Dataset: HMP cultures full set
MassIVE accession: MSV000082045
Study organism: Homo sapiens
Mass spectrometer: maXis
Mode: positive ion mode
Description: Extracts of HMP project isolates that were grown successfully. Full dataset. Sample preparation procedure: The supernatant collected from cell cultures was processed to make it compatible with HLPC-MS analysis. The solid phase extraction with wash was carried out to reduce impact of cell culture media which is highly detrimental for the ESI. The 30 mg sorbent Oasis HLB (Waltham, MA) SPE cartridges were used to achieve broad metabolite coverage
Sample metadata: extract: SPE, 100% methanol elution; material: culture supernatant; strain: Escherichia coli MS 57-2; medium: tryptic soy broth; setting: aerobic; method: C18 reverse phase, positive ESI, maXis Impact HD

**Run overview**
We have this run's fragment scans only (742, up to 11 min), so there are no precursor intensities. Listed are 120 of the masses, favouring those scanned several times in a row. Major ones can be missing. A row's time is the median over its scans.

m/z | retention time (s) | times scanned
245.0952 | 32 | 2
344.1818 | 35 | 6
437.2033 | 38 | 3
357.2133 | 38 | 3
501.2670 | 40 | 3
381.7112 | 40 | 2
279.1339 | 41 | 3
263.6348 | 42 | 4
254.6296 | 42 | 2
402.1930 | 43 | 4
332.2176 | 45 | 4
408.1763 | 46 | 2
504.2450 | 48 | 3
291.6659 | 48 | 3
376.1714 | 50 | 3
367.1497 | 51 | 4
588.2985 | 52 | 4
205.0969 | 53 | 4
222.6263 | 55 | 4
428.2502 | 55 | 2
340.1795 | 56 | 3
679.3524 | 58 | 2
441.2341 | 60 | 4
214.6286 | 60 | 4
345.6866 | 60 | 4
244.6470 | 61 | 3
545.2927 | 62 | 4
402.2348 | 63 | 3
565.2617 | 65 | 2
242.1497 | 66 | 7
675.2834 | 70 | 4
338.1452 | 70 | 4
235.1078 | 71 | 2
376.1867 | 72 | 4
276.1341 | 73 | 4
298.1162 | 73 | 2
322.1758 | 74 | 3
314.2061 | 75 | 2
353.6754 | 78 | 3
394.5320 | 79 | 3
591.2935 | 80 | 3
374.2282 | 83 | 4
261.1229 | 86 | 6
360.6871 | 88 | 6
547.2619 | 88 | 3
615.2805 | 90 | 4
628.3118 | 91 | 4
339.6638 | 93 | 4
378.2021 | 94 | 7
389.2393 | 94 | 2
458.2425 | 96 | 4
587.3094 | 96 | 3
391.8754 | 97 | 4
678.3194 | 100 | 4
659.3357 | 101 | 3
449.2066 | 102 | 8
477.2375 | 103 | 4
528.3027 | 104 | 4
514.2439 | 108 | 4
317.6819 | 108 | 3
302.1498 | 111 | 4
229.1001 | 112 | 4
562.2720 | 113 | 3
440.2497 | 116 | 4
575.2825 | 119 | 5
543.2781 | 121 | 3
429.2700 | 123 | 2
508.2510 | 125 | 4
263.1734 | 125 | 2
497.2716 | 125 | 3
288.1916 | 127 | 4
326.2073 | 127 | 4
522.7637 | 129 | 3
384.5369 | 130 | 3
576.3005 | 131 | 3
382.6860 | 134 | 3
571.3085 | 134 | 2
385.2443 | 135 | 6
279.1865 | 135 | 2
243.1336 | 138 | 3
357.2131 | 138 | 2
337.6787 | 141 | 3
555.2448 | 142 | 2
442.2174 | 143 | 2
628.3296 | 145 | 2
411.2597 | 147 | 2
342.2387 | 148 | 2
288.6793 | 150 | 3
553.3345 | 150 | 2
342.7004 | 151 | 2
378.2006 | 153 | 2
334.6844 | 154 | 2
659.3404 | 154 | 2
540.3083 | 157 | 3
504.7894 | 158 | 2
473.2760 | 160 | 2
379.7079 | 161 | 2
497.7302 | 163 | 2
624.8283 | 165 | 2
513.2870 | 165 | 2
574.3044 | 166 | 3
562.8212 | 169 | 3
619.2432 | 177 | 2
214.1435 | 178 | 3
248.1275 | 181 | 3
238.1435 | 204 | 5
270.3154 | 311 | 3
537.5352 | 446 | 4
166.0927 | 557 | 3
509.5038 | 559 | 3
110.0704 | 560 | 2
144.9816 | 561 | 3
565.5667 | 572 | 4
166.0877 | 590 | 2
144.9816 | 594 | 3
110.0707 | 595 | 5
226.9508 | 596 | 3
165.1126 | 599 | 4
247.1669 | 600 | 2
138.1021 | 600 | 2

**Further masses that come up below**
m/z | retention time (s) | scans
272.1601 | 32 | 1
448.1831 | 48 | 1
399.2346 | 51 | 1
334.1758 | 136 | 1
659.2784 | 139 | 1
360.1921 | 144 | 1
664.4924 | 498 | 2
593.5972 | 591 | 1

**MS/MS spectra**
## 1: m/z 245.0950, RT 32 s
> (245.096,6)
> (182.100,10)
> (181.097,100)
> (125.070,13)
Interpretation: Tentatively Cyclo(L-Pro-OMet), C[S+]([O-])CCC1NC(=O)C2CCCN2C1=O or a related isomer (C10H16N2O3S, [M+H]+). Class: Carboxylic acids and derivatives.
Peaks:
245.096: precursor
181.097: C9H13N2O2+ (CH4OS lost)
125.070: C6H9N2O+ (C4H8O2S lost)

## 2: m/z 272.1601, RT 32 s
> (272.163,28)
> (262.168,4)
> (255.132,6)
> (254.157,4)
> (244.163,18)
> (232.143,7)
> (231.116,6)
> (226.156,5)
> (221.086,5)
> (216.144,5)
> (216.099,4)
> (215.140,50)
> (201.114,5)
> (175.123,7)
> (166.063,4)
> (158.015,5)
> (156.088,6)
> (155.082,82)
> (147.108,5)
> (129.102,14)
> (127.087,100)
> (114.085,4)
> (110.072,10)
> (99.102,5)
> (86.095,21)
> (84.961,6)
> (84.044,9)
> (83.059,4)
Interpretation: Tentatively Gly-Pro-Val, CC(C)C(NC(=O)C1CCCN1C(=O)CN)C(=O)O or a related isomer (C12H21N3O4, [M+H]+).
Peaks:
272.163: precursor
255.132: C12H19N2O4+ (NH3 lost)
244.163: C11H22N3O3+ (CO lost)
226.156: C11H20N3O2+ (CH2O2 lost)
216.099: C8H14N3O4+ (C4H8 lost)
215.140: C10H19N2O3+ (C2H3NO lost)
175.123: C11H15N2+
155.082: C7H11N2O2+ (C5H11NO2 lost)
129.102: C6H13N2O+ (C6H9NO3 lost)
127.087: C6H11N2O+ (C6H11NO3 lost)
86.095: C5H12N+ (C7H10N2O4 lost)
84.044: C4H6NO+ (C8H16N2O3 lost)
83.059: C4H7N2+ (C8H15NO4 lost)

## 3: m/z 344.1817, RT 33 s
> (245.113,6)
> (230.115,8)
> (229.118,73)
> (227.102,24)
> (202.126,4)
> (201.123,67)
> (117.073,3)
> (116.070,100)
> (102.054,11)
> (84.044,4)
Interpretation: Tentatively Val-Glu-Pro, CC(C)C(N)C(=O)NC(CCC(=O)O)C(=O)N1CCCC1C(=O)O or a related isomer (C15H25N3O6, [M+H]+). Class: Carboxylic acids and derivatives.
Peaks:
245.113: C10H17N2O5+ (C5H9NO lost)
230.115: C14H16NO2+
229.118: C10H17N2O4+ (C5H9NO2 lost)
227.102: C10H15N2O4+ (C5H11NO2 lost)
201.123: C9H17N2O3+ (C6H9NO3 lost)
116.070: C5H10NO2+
102.054: C4H8NO2+
84.044: C4H6NO+

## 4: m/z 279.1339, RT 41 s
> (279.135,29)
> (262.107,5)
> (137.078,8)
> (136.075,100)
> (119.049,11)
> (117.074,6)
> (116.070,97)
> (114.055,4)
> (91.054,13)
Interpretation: tyrosyl-proline, C14H18N2O4, [M+H]+, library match (level 2). SMILES NC(Cc1ccc(O)cc1)C(=O)N1CCCC1C(=O)O.
Peaks:
279.135: precursor
262.107: C14H16NO4+ (NH3 lost)
136.075: C8H10NO+ tyrosine immonium
119.049: C8H7O+ (C6H12N2O3 lost)
116.070: C5H10NO2+ from *N1CCCC1C(=O)O
114.055: C5H8NO2+ from *N1CCCC1C(=O)O
91.054: C7H7+ benzyl/tropylium

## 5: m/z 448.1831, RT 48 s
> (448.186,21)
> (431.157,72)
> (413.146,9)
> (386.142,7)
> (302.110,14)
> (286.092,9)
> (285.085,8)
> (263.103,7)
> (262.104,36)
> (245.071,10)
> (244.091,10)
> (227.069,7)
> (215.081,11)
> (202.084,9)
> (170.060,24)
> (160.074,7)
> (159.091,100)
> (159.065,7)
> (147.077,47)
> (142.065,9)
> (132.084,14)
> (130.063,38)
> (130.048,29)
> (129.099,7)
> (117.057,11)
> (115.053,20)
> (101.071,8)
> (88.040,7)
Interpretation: Tentatively NC(=O)CCC(NC(=O)C(CC(=O)O)NC(=O)C(N)Cc1c[nH]c2ccccc12)C(=O)O or a related isomer (C20H25N5O7, [M+H]+). Class: Polypeptides.
Peaks:
448.186: precursor
431.157: C20H23N4O7+ (NH3 lost)
413.146: C20H21N4O6+ (H2O + NH3 lost)
386.142: C18H20N5O5+ (C2H6O2 lost)
285.085: C15H13N2O4+ (C5H13N3O3 lost)
263.103: C13H15N2O4+ (C7H11N3O3 lost)
245.071: C16H9N2O+
244.091: C9H14N3O5+
227.069: C14H11O3+
215.081: C12H11N2O2+
170.060: C11H8NO+
159.091: C10H11N2+
147.077: C5H11N2O3+
142.065: C10H8N+
117.057: C8H7N+•
115.053: C9H7+
101.071: C4H9N2O+
88.040: C3H6NO2+

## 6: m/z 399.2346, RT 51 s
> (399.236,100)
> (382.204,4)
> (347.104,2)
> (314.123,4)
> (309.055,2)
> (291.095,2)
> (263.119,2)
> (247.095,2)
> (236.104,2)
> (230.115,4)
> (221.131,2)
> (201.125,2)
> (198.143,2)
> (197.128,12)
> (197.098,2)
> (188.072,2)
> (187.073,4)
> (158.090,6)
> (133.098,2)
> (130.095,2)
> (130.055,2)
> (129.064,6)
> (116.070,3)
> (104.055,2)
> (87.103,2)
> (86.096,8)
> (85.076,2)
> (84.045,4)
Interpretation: [M+H]+ of C17H30N6O5; probably Pyroglutamylisoleucylarginine, CCC(C)C(NC(=O)C1CCC(=O)N1)C(=O)NC(CCCN=C(N)N)C(=O)O or a near isomer. This scan alone may not settle the call.
Possible structures for C17H30N6O5 [M+H]+ (probability):
Pyroglutamylisoleucylarginine, CCC(C)C(NC(=O)C1CCC(=O)N1)C(=O)NC(CCCN=C(N)N)C(=O)O (0.45)
CC(C)CC(NC(=O)C1CCC(=O)N1)C(=O)NC(CCCN=C(N)N)C(=O)O (0.23)
not listed (0.32)
Peaks:
399.236: precursor
197.128: C10H17N2O2+
187.073: C8H7N6+
133.098: C5H13N2O2+
116.070: C5H10NO2+
86.096: C5H12N+
85.076: C4H9N2+
84.045: C4H6NO+

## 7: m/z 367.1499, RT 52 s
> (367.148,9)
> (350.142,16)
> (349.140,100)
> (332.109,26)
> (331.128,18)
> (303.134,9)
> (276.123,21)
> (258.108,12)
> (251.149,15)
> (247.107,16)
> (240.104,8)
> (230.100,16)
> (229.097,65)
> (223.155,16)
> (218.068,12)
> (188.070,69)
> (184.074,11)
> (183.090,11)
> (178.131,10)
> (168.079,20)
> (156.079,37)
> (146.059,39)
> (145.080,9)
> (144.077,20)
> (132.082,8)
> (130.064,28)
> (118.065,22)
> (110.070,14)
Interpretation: [M+H]+ of C17H22N2O7; probably 1-beta-D-Glucopyranosyl-L-tryptophan, NC(Cc1cn(C2OC(CO)C(O)C(O)C2O)c2ccccc12)C(=O)O or a near isomer.
Peaks:
367.148: precursor
349.140: C17H21N2O6+ (H2O lost)
331.128: C17H19N2O5+ (2 H2O lost)
303.134: C16H19N2O4+ (CH2O2 + H2O lost)
276.123: C15H18NO4+ (C2H5NO3 lost)
258.108: C12H18O6+•
247.107: C13H15N2O3+ (C4H8O4 lost)
229.097: C13H13N2O2+ (C4H10O5 lost)
223.155: C13H21NO2+•
218.068: C11H10N2O3+•
188.070: C11H10NO2+ (C6H13NO5 lost)
183.090: C12H11N2+ (C5H12O7 lost)
168.079: C12H10N+ (C5H13NO7 lost)
146.059: C9H8NO+
130.064: C9H8N+
118.065: C8H8N+

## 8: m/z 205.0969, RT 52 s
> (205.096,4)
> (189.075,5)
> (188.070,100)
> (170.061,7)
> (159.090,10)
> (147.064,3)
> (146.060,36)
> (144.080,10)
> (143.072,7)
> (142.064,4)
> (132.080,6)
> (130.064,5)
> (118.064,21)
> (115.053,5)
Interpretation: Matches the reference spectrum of Tryptophan. Formula C11H12N2O2, ion [M+H]+, structure NC(Cc1c[nH]c2ccccc12)C(=O)O. Alternative with the same formula: O=C(O)CNCc1c[nH]c2ccccc12. Belongs to Indoles and derivatives.
Peaks:
205.096: precursor
188.070: C11H10NO2+ (NH3 lost)
170.061: C11H8NO+ (H2O + NH3 lost)
159.090: C10H11N2+ (CH2O2 lost)
146.060: C9H8NO+ (C2H5NO lost)
144.080: C10H10N+ (CH3NO2 lost)
142.064: C10H8N+ (CH5NO2 lost)
132.080: C9H10N+ (C2H3NO2 lost)
130.064: C9H8N+ (C2H5NO2 lost)
118.064: C8H8N+ (C3H5NO2 lost)
115.053: C9H7+ (C2H6N2O2 lost)

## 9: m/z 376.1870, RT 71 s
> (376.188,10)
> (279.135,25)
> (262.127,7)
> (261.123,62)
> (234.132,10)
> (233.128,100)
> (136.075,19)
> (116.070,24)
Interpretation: [M+H]+ of C19H25N3O5; probably Pro-Tyr-Pro, O=C(NC(Cc1ccc(O)cc1)C(=O)N1CCCC1C(=O)O)C1CCCN1 or a near isomer.
Peaks:
376.188: precursor
279.135: C14H19N2O4+ (C5H7NO lost)
261.123: C14H17N2O3+ (C5H9NO2 lost)
233.128: C13H17N2O2+ (C6H9NO3 lost)
136.075: C8H10NO+
116.070: C5H10NO2+

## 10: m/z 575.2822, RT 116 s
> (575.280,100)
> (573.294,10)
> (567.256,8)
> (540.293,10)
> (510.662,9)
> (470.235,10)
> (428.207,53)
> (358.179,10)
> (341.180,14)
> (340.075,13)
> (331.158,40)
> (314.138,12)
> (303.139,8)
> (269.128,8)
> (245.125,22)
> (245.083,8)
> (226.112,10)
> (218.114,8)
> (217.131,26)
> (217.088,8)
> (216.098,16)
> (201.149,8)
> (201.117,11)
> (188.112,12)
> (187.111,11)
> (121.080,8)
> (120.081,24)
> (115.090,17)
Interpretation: Tentatively NC(=O)CCC(NC(=O)C1CCCN1C(=O)C1CCCN1C(=O)C(N)Cc1ccccc1)C(=O)NC(CO)C(=O)O or a related isomer (C27H38N6O8, [M+H]+). Class: Polypeptides. This scan alone may not settle the call.
Peaks:
575.280: precursor
470.235: C21H34N4O8+•
358.179: C24H24NO2+
341.180: C15H25N4O5+
340.075: C13H14N3O8+
269.128: C16H17N2O2+
245.125: C9H17N4O4+
218.114: C8H16N3O4+
216.098: C8H14N3O4+
201.149: C11H21O3+
188.112: C6H14N5O2+
187.111: C13H15O+
120.081: C8H10N+

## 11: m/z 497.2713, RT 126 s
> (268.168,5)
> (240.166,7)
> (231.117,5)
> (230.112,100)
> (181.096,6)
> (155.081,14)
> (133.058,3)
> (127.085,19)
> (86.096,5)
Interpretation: Tentatively CCC(C)C(NC(=O)C1CCCN1C(=O)CN)C(=O)N1CCCC1C(=O)NC(CC(N)=O)C(=O)O or a related isomer (C22H36N6O7, [M+H]+). Class: Polypeptides.
Peaks:
268.168: C18H22NO+
240.166: C7H22N5O4+
230.112: C9H16N3O4+
181.096: C9H13N2O2+
155.081: C7H11N2O2+
127.085: C6H11N2O+
86.096: C5H12N+

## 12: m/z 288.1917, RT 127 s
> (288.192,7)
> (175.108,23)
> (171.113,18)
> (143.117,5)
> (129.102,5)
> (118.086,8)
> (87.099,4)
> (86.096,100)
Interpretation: Tentatively Ile-Gly-Val, CCC(C)C(N)C(=O)NCC(=O)NC(C(=O)O)C(C)C or a related isomer (C13H25N3O4, [M+H]+). Class: Polypeptides.
Peaks:
288.192: precursor
175.108: C7H15N2O3+ (C6H11NO lost)
171.113: C8H15N2O2+ (C5H11NO2 lost)
143.117: C7H15N2O+ (C6H11NO3 lost)
129.102: C6H13N2O+ (C7H13NO3 lost)
118.086: C5H12NO2+ (C8H14N2O2 lost)
86.096: C5H12N+

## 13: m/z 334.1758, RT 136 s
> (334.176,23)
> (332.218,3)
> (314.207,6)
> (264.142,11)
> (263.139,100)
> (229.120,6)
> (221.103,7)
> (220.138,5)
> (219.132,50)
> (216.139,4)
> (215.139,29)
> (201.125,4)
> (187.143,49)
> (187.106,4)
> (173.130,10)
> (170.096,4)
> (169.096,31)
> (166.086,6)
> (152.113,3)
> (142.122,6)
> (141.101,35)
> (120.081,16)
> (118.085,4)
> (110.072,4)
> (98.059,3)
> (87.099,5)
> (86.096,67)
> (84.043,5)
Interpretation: [M+H]+ of C17H23N3O4; probably Ala-Pro-Phe, CC(N)C(=O)N1CCCC1C(=O)NC(Cc1ccccc1)C(=O)O or a near isomer.
Peaks:
334.176: precursor
263.139: C14H19N2O3+ (C3H5NO lost)
219.132: C9H19N2O4+ (C8H5N lost)
215.139: C10H19N2O3+ (C7H5NO lost)
187.143: C9H19N2O2+ (C8H5NO2 lost)
169.096: C8H13N2O2+ (C9H11NO2 lost)
166.086: C9H12NO2+ (C8H12N2O2 lost)
142.122: C8H16NO+ (C9H8N2O3 lost)
141.101: C7H13N2O+ (C10H11NO3 lost)
120.081: C8H10N+
86.096: C5H12N+
84.043: C4H6NO+

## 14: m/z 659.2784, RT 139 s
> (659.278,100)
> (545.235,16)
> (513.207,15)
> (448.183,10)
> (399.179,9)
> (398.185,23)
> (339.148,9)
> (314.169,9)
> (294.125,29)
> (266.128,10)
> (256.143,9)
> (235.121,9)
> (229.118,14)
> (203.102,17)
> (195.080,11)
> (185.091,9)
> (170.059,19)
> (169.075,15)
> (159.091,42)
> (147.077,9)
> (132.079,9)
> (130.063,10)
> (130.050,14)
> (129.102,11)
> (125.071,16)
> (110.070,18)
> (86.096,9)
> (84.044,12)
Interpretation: [M+H]+ of C29H38N8O10; probably NC(=O)CCC(NC(=O)C(CC(=O)O)NC(=O)C(Cc1c[nH]c2ccccc12)NC(=O)C1CCCN1C(=O)C(N)CC(N)=O)C(=O)O or a near isomer. Class: Polypeptides.
Peaks:
659.278: precursor
545.235: C25H33N6O8+ (C4H6N2O2 lost)
266.128: C16H16N3O+
256.143: C15H18N3O+
235.121: C16H15N2+
203.102: C8H15N2O4+
195.080: C14H11O+
185.091: C8H13N2O3+
170.059: C11H8NO+
169.075: C11H9N2+
159.091: C10H11N2+
147.077: C5H11N2O3+
130.050: C5H8NO3+
129.102: C6H13N2O+
125.071: C6H9N2O+
110.070: C5H8N3+
86.096: C5H12N+
84.044: C4H6NO+

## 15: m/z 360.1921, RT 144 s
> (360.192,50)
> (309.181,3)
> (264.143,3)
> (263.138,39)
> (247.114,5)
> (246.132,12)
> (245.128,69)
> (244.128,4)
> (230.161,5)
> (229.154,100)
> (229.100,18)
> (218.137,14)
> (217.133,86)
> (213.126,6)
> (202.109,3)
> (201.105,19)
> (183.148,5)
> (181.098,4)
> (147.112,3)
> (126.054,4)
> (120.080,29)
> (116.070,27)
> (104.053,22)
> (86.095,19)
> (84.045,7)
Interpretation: [M+H]+ of C19H25N3O4; probably Pro-Phe-Pro, O=C(NC(Cc1ccccc1)C(=O)N1CCCC1C(=O)O)C1CCCN1 or a near isomer.
Peaks:
360.192: precursor
263.138: C14H19N2O3+ (C5H7NO lost)
245.128: C14H17N2O2+ (C5H9NO2 lost)
229.154: C11H21N2O3+ (C8H5NO lost)
229.100: C18H13+
217.133: C13H17N2O+ (C6H9NO3 lost)
213.126: C15H17O+ (C4H9N3O3 lost)
183.148: C10H19N2O+ (C9H7NO3 lost)
181.098: C9H13N2O2+ (C10H13NO2 lost)
120.080: C8H10N+
116.070: C5H10NO2+
86.095: C5H12N+
84.045: C4H6NO+

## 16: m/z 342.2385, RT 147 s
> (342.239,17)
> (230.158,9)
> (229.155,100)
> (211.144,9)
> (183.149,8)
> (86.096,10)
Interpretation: Putatively diprotin A (C17H31N3O4, [M+H]+): CCC(C)C(N)C(=O)N1CCCC1C(=O)NC(C(=O)O)C(C)CC Regioisomers cannot be ruled out by MS2.
Peaks:
342.239: precursor
229.155: C11H21N2O3+ (C6H11NO lost)
211.144: C11H19N2O2+ (C6H13NO2 lost)
183.149: C10H19N2O+ (C7H13NO3 lost)
86.096: C5H12N+

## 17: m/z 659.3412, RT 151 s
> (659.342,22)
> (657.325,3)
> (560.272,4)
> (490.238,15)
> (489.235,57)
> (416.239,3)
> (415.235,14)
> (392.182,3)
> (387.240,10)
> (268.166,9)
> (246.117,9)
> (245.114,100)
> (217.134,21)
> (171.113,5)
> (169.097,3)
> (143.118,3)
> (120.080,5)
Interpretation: [M+H]+ of C32H46N6O9; probably CC(NC(=O)C(N)C(C)C)C(=O)N1CCCC1C(=O)NC(Cc1ccccc1)C(=O)N1CCCC1C(=O)NC(CCC(=O)O)C(=O)O or a near isomer. Class: Carboxylic acids and derivatives.
Peaks:
659.342: precursor
560.272: C27H38N5O8+ (C5H9NO lost)
268.166: C13H22N3O3+
217.134: C13H17N2O+
171.113: C8H15N2O2+
120.080: C8H10N+

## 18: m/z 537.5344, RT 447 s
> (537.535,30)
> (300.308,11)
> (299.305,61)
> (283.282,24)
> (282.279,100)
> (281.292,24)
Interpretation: Tentatively N-[2-(hexadecanoylamino)ethyl]hexadecanamide, CCCCCCCCCCCCCCCC(=O)NCCNC(=O)CCCCCCCCCCCCCCC or a related isomer (C34H68N2O2, [M+H]+). Class: Fatty Acyls.
Peaks:
537.535: precursor
299.305: C18H39N2O+
282.279: C18H36NO+
281.292: C18H37N2+

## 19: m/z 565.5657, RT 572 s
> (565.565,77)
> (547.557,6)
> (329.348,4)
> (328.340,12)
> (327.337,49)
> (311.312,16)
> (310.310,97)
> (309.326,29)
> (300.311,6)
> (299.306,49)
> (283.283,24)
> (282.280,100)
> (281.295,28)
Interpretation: [M+H]+ of C36H72N2O2; probably N-[2-(hexadecanoylamino)ethyl]octadecanamide, CCCCCCCCCCCCCCCCCC(=O)NCCNC(=O)CCCCCCCCCCCCCCC or a near isomer. Class: Fatty Acyls.
Peaks:
565.565: precursor
547.557: C36H71N2O+ (H2O lost)
327.337: C20H43N2O+
310.310: C20H40NO+
309.326: C20H41N2+
299.306: C18H39N2O+
282.280: C18H36NO+
281.295: C18H37N2+

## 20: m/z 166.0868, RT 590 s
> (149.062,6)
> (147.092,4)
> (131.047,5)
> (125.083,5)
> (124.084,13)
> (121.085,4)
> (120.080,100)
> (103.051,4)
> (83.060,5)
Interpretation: Likely Phenylalanine, NC(Cc1ccccc1)C(=O)O (C9H11NO2, [M+H]+). Class: Carboxylic acids and derivatives.
Possible structures for C9H11NO2 [M+H]+ (probability):
Phenylalanine, NC(Cc1ccccc1)C(=O)O (0.88)
not listed (0.12)
Peaks:
120.080: C8H10N+ phenylalanine immonium

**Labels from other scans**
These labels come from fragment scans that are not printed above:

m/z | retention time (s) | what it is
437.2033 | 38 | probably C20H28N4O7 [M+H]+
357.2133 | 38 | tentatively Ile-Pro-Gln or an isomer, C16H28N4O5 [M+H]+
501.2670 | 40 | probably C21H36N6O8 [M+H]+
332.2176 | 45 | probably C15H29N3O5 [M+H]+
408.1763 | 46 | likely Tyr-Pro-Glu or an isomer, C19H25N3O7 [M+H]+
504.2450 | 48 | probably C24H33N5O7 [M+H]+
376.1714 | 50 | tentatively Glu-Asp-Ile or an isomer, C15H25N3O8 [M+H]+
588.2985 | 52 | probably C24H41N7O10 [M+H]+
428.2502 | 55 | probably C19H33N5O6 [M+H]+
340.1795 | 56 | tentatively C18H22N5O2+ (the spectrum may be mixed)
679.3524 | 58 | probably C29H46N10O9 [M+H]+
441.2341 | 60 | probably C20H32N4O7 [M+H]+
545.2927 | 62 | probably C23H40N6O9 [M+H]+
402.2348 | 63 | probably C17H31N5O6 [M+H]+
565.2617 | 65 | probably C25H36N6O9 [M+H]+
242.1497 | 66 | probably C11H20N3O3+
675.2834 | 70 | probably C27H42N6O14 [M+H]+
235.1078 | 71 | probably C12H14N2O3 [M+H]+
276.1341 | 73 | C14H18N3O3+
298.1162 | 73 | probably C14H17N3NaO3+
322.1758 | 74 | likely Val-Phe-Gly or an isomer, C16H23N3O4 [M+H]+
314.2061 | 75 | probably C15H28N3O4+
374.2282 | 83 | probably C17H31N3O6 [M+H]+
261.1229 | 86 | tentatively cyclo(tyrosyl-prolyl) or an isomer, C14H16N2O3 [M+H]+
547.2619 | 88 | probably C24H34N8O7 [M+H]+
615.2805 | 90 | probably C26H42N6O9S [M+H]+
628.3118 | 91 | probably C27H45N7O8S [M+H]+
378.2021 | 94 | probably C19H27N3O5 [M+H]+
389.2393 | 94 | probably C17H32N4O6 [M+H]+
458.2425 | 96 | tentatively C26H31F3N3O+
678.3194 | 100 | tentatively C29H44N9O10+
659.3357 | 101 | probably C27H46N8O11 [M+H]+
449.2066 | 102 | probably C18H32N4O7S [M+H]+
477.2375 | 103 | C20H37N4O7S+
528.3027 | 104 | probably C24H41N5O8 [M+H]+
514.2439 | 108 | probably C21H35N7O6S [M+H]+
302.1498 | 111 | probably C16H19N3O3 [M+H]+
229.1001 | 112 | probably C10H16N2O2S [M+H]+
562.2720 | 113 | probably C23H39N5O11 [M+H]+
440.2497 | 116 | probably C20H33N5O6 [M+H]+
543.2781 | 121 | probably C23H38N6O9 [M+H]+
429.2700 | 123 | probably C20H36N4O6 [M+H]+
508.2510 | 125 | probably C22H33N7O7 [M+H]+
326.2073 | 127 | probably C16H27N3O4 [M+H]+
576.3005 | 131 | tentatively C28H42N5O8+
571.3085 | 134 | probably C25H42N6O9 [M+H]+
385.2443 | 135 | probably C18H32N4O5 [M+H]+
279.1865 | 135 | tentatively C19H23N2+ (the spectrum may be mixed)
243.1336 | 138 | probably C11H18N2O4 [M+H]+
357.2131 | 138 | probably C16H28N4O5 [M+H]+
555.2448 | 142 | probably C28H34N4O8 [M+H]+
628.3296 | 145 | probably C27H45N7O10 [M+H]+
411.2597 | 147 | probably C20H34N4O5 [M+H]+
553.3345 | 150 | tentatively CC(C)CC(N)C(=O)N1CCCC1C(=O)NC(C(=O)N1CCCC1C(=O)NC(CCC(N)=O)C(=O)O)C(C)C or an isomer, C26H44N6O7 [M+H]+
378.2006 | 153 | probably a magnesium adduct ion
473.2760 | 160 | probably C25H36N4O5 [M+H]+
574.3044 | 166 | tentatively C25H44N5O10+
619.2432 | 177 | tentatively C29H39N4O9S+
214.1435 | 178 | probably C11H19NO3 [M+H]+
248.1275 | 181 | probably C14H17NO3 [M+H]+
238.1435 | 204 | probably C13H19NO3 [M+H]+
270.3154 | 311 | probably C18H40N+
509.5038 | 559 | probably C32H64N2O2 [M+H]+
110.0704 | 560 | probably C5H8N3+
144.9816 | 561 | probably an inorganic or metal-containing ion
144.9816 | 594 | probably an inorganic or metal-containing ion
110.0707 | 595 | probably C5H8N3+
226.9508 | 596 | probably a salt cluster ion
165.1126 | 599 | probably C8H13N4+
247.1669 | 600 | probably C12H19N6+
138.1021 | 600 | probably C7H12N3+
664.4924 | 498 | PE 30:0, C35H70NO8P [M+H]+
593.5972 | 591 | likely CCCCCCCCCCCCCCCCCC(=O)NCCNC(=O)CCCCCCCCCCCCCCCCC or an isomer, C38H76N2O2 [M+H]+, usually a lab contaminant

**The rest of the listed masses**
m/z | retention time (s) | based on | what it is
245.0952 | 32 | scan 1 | tentatively Cyclo(L-Pro-OMet) or an isomer, C10H16N2O3S [M+H]+
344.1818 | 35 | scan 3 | tentatively Val-Glu-Pro or an isomer, C15H25N3O6 [M+H]+
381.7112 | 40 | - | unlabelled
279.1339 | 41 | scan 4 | putatively tyrosyl-proline, C14H18N2O4 [M+H]+
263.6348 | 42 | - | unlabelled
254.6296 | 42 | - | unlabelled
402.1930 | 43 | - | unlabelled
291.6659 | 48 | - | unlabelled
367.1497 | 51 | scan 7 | likely 1-beta-D-Glucopyranosyl-L-tryptophan or an isomer, C17H22N2O7 [M+H]+
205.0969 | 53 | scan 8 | putatively Tryptophan or an isomer, C11H12N2O2 [M+H]+
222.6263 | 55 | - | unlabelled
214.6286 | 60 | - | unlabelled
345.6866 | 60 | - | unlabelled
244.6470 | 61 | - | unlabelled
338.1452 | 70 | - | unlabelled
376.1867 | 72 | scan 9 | likely Pro-Tyr-Pro or an isomer, C19H25N3O5 [M+H]+
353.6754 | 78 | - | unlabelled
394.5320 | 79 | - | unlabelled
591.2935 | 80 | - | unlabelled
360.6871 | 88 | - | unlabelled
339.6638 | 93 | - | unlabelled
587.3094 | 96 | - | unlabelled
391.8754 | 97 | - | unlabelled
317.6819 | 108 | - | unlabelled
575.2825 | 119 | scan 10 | tentatively NC(=O)CCC(NC(=O)C1CCCN1C(=O)C1CCCN1C(=O)C(N)Cc1ccccc1)C(=O)NC(CO)C(=O)O or an isomer, C27H38N6O8 [M+H]+
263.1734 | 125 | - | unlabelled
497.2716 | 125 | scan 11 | tentatively CCC(C)C(NC(=O)C1CCCN1C(=O)CN)C(=O)N1CCCC1C(=O)NC(CC(N)=O)C(=O)O or an isomer, C22H36N6O7 [M+H]+
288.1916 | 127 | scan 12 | tentatively Ile-Gly-Val or an isomer, C13H25N3O4 [M+H]+
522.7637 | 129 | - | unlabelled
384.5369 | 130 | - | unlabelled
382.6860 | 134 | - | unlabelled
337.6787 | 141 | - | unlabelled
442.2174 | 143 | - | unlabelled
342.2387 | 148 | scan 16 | putatively diprotin A or an isomer, C17H31N3O4 [M+H]+
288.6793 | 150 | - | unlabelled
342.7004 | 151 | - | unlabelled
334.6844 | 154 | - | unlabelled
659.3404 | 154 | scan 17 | likely CC(NC(=O)C(N)C(C)C)C(=O)N1CCCC1C(=O)NC(Cc1ccccc1)C(=O)N1CCCC1C(=O)NC(CCC(=O)O)C(=O)O or an isomer, C32H46N6O9 [M+H]+
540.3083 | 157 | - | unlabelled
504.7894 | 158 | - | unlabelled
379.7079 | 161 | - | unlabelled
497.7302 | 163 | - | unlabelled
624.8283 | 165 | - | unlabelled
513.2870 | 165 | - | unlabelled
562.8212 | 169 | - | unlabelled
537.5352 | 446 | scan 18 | tentatively N-[2-(hexadecanoylamino)ethyl]hexadecanamide or an isomer, C34H68N2O2 [M+H]+, usually a lab contaminant
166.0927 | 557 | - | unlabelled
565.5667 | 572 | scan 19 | likely N-[2-(hexadecanoylamino)ethyl]octadecanamide or an isomer, C36H72N2O2 [M+H]+, usually a lab contaminant
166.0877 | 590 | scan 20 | likely Phenylalanine, C9H11NO2 [M+H]+
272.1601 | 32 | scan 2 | tentatively Gly-Pro-Val or an isomer, C12H21N3O4 [M+H]+
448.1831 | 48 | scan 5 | tentatively NC(=O)CCC(NC(=O)C(CC(=O)O)NC(=O)C(N)Cc1c[nH]c2ccccc12)C(=O)O or an isomer, C20H25N5O7 [M+H]+
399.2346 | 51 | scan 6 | likely Pyroglutamylisoleucylarginine or an isomer, C17H30N6O5 [M+H]+
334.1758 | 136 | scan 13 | likely Ala-Pro-Phe or an isomer, C17H23N3O4 [M+H]+
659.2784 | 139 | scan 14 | likely NC(=O)CCC(NC(=O)C(CC(=O)O)NC(=O)C(Cc1c[nH]c2ccccc12)NC(=O)C1CCCN1C(=O)C(N)CC(N)=O)C(=O)O or an isomer, C29H38N8O10 [M+H]+
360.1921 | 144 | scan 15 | likely Pro-Phe-Pro or an isomer, C19H25N3O4 [M+H]+

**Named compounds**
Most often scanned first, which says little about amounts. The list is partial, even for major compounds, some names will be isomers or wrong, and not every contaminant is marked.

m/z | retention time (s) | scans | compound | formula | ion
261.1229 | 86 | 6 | tentatively cyclo(tyrosyl-prolyl) or an isomer | C14H16N2O3 | [M+H]+
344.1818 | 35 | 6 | tentatively Val-Glu-Pro or an isomer | C15H25N3O6 | [M+H]+
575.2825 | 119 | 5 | tentatively NC(=O)CCC(NC(=O)C1CCCN1C(=O)C1CCCN1C(=O)C(N)Cc1ccccc1)C(=O)NC(CO)C(=O)O or an isomer | C27H38N6O8 | [M+H]+
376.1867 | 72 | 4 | likely Pro-Tyr-Pro or an isomer | C19H25N3O5 | [M+H]+
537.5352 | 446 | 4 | tentatively N-[2-(hexadecanoylamino)ethyl]hexadecanamide or an isomer, usually a lab contaminant | C34H68N2O2 | [M+H]+
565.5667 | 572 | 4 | likely N-[2-(hexadecanoylamino)ethyl]octadecanamide or an isomer, usually a lab contaminant | C36H72N2O2 | [M+H]+
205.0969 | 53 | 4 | putatively Tryptophan or an isomer | C11H12N2O2 | [M+H]+
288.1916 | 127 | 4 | tentatively Ile-Gly-Val or an isomer | C13H25N3O4 | [M+H]+
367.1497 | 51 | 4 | likely 1-beta-D-Glucopyranosyl-L-tryptophan or an isomer | C17H22N2O7 | [M+H]+
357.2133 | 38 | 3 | tentatively Ile-Pro-Gln or an isomer | C16H28N4O5 | [M+H]+
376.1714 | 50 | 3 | tentatively Glu-Asp-Ile or an isomer | C15H25N3O8 | [M+H]+
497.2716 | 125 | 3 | tentatively CCC(C)C(NC(=O)C1CCCN1C(=O)CN)C(=O)N1CCCC1C(=O)NC(CC(N)=O)C(=O)O or an isomer | C22H36N6O7 | [M+H]+
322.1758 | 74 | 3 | likely Val-Phe-Gly or an isomer | C16H23N3O4 | [M+H]+
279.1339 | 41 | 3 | putatively tyrosyl-proline | C14H18N2O4 | [M+H]+
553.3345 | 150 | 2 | tentatively CC(C)CC(N)C(=O)N1CCCC1C(=O)NC(C(=O)N1CCCC1C(=O)NC(CCC(N)=O)C(=O)O)C(C)C or an isomer | C26H44N6O7 | [M+H]+
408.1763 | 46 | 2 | likely Tyr-Pro-Glu or an isomer | C19H25N3O7 | [M+H]+
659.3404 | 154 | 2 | likely CC(NC(=O)C(N)C(C)C)C(=O)N1CCCC1C(=O)NC(Cc1ccccc1)C(=O)N1CCCC1C(=O)NC(CCC(=O)O)C(=O)O or an isomer | C32H46N6O9 | [M+H]+
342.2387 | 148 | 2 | putatively diprotin A or an isomer | C17H31N3O4 | [M+H]+
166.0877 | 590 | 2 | likely Phenylalanine | C9H11NO2 | [M+H]+
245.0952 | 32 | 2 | tentatively Cyclo(L-Pro-OMet) or an isomer | C10H16N2O3S | [M+H]+
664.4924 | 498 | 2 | PE 30:0 | C35H70NO8P | [M+H]+
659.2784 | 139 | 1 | likely NC(=O)CCC(NC(=O)C(CC(=O)O)NC(=O)C(Cc1c[nH]c2ccccc12)NC(=O)C1CCCN1C(=O)C(N)CC(N)=O)C(=O)O or an isomer | C29H38N8O10 | [M+H]+
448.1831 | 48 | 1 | tentatively NC(=O)CCC(NC(=O)C(CC(=O)O)NC(=O)C(N)Cc1c[nH]c2ccccc12)C(=O)O or an isomer | C20H25N5O7 | [M+H]+
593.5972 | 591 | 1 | likely CCCCCCCCCCCCCCCCCC(=O)NCCNC(=O)CCCCCCCCCCCCCCCCC or an isomer, usually a lab contaminant | C38H76N2O2 | [M+H]+
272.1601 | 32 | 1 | tentatively Gly-Pro-Val or an isomer | C12H21N3O4 | [M+H]+
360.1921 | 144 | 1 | likely Pro-Phe-Pro or an isomer | C19H25N3O4 | [M+H]+
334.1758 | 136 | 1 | likely Ala-Pro-Phe or an isomer | C17H23N3O4 | [M+H]+
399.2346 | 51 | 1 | likely Pyroglutamylisoleucylarginine or an isomer | C17H30N6O5 | [M+H]+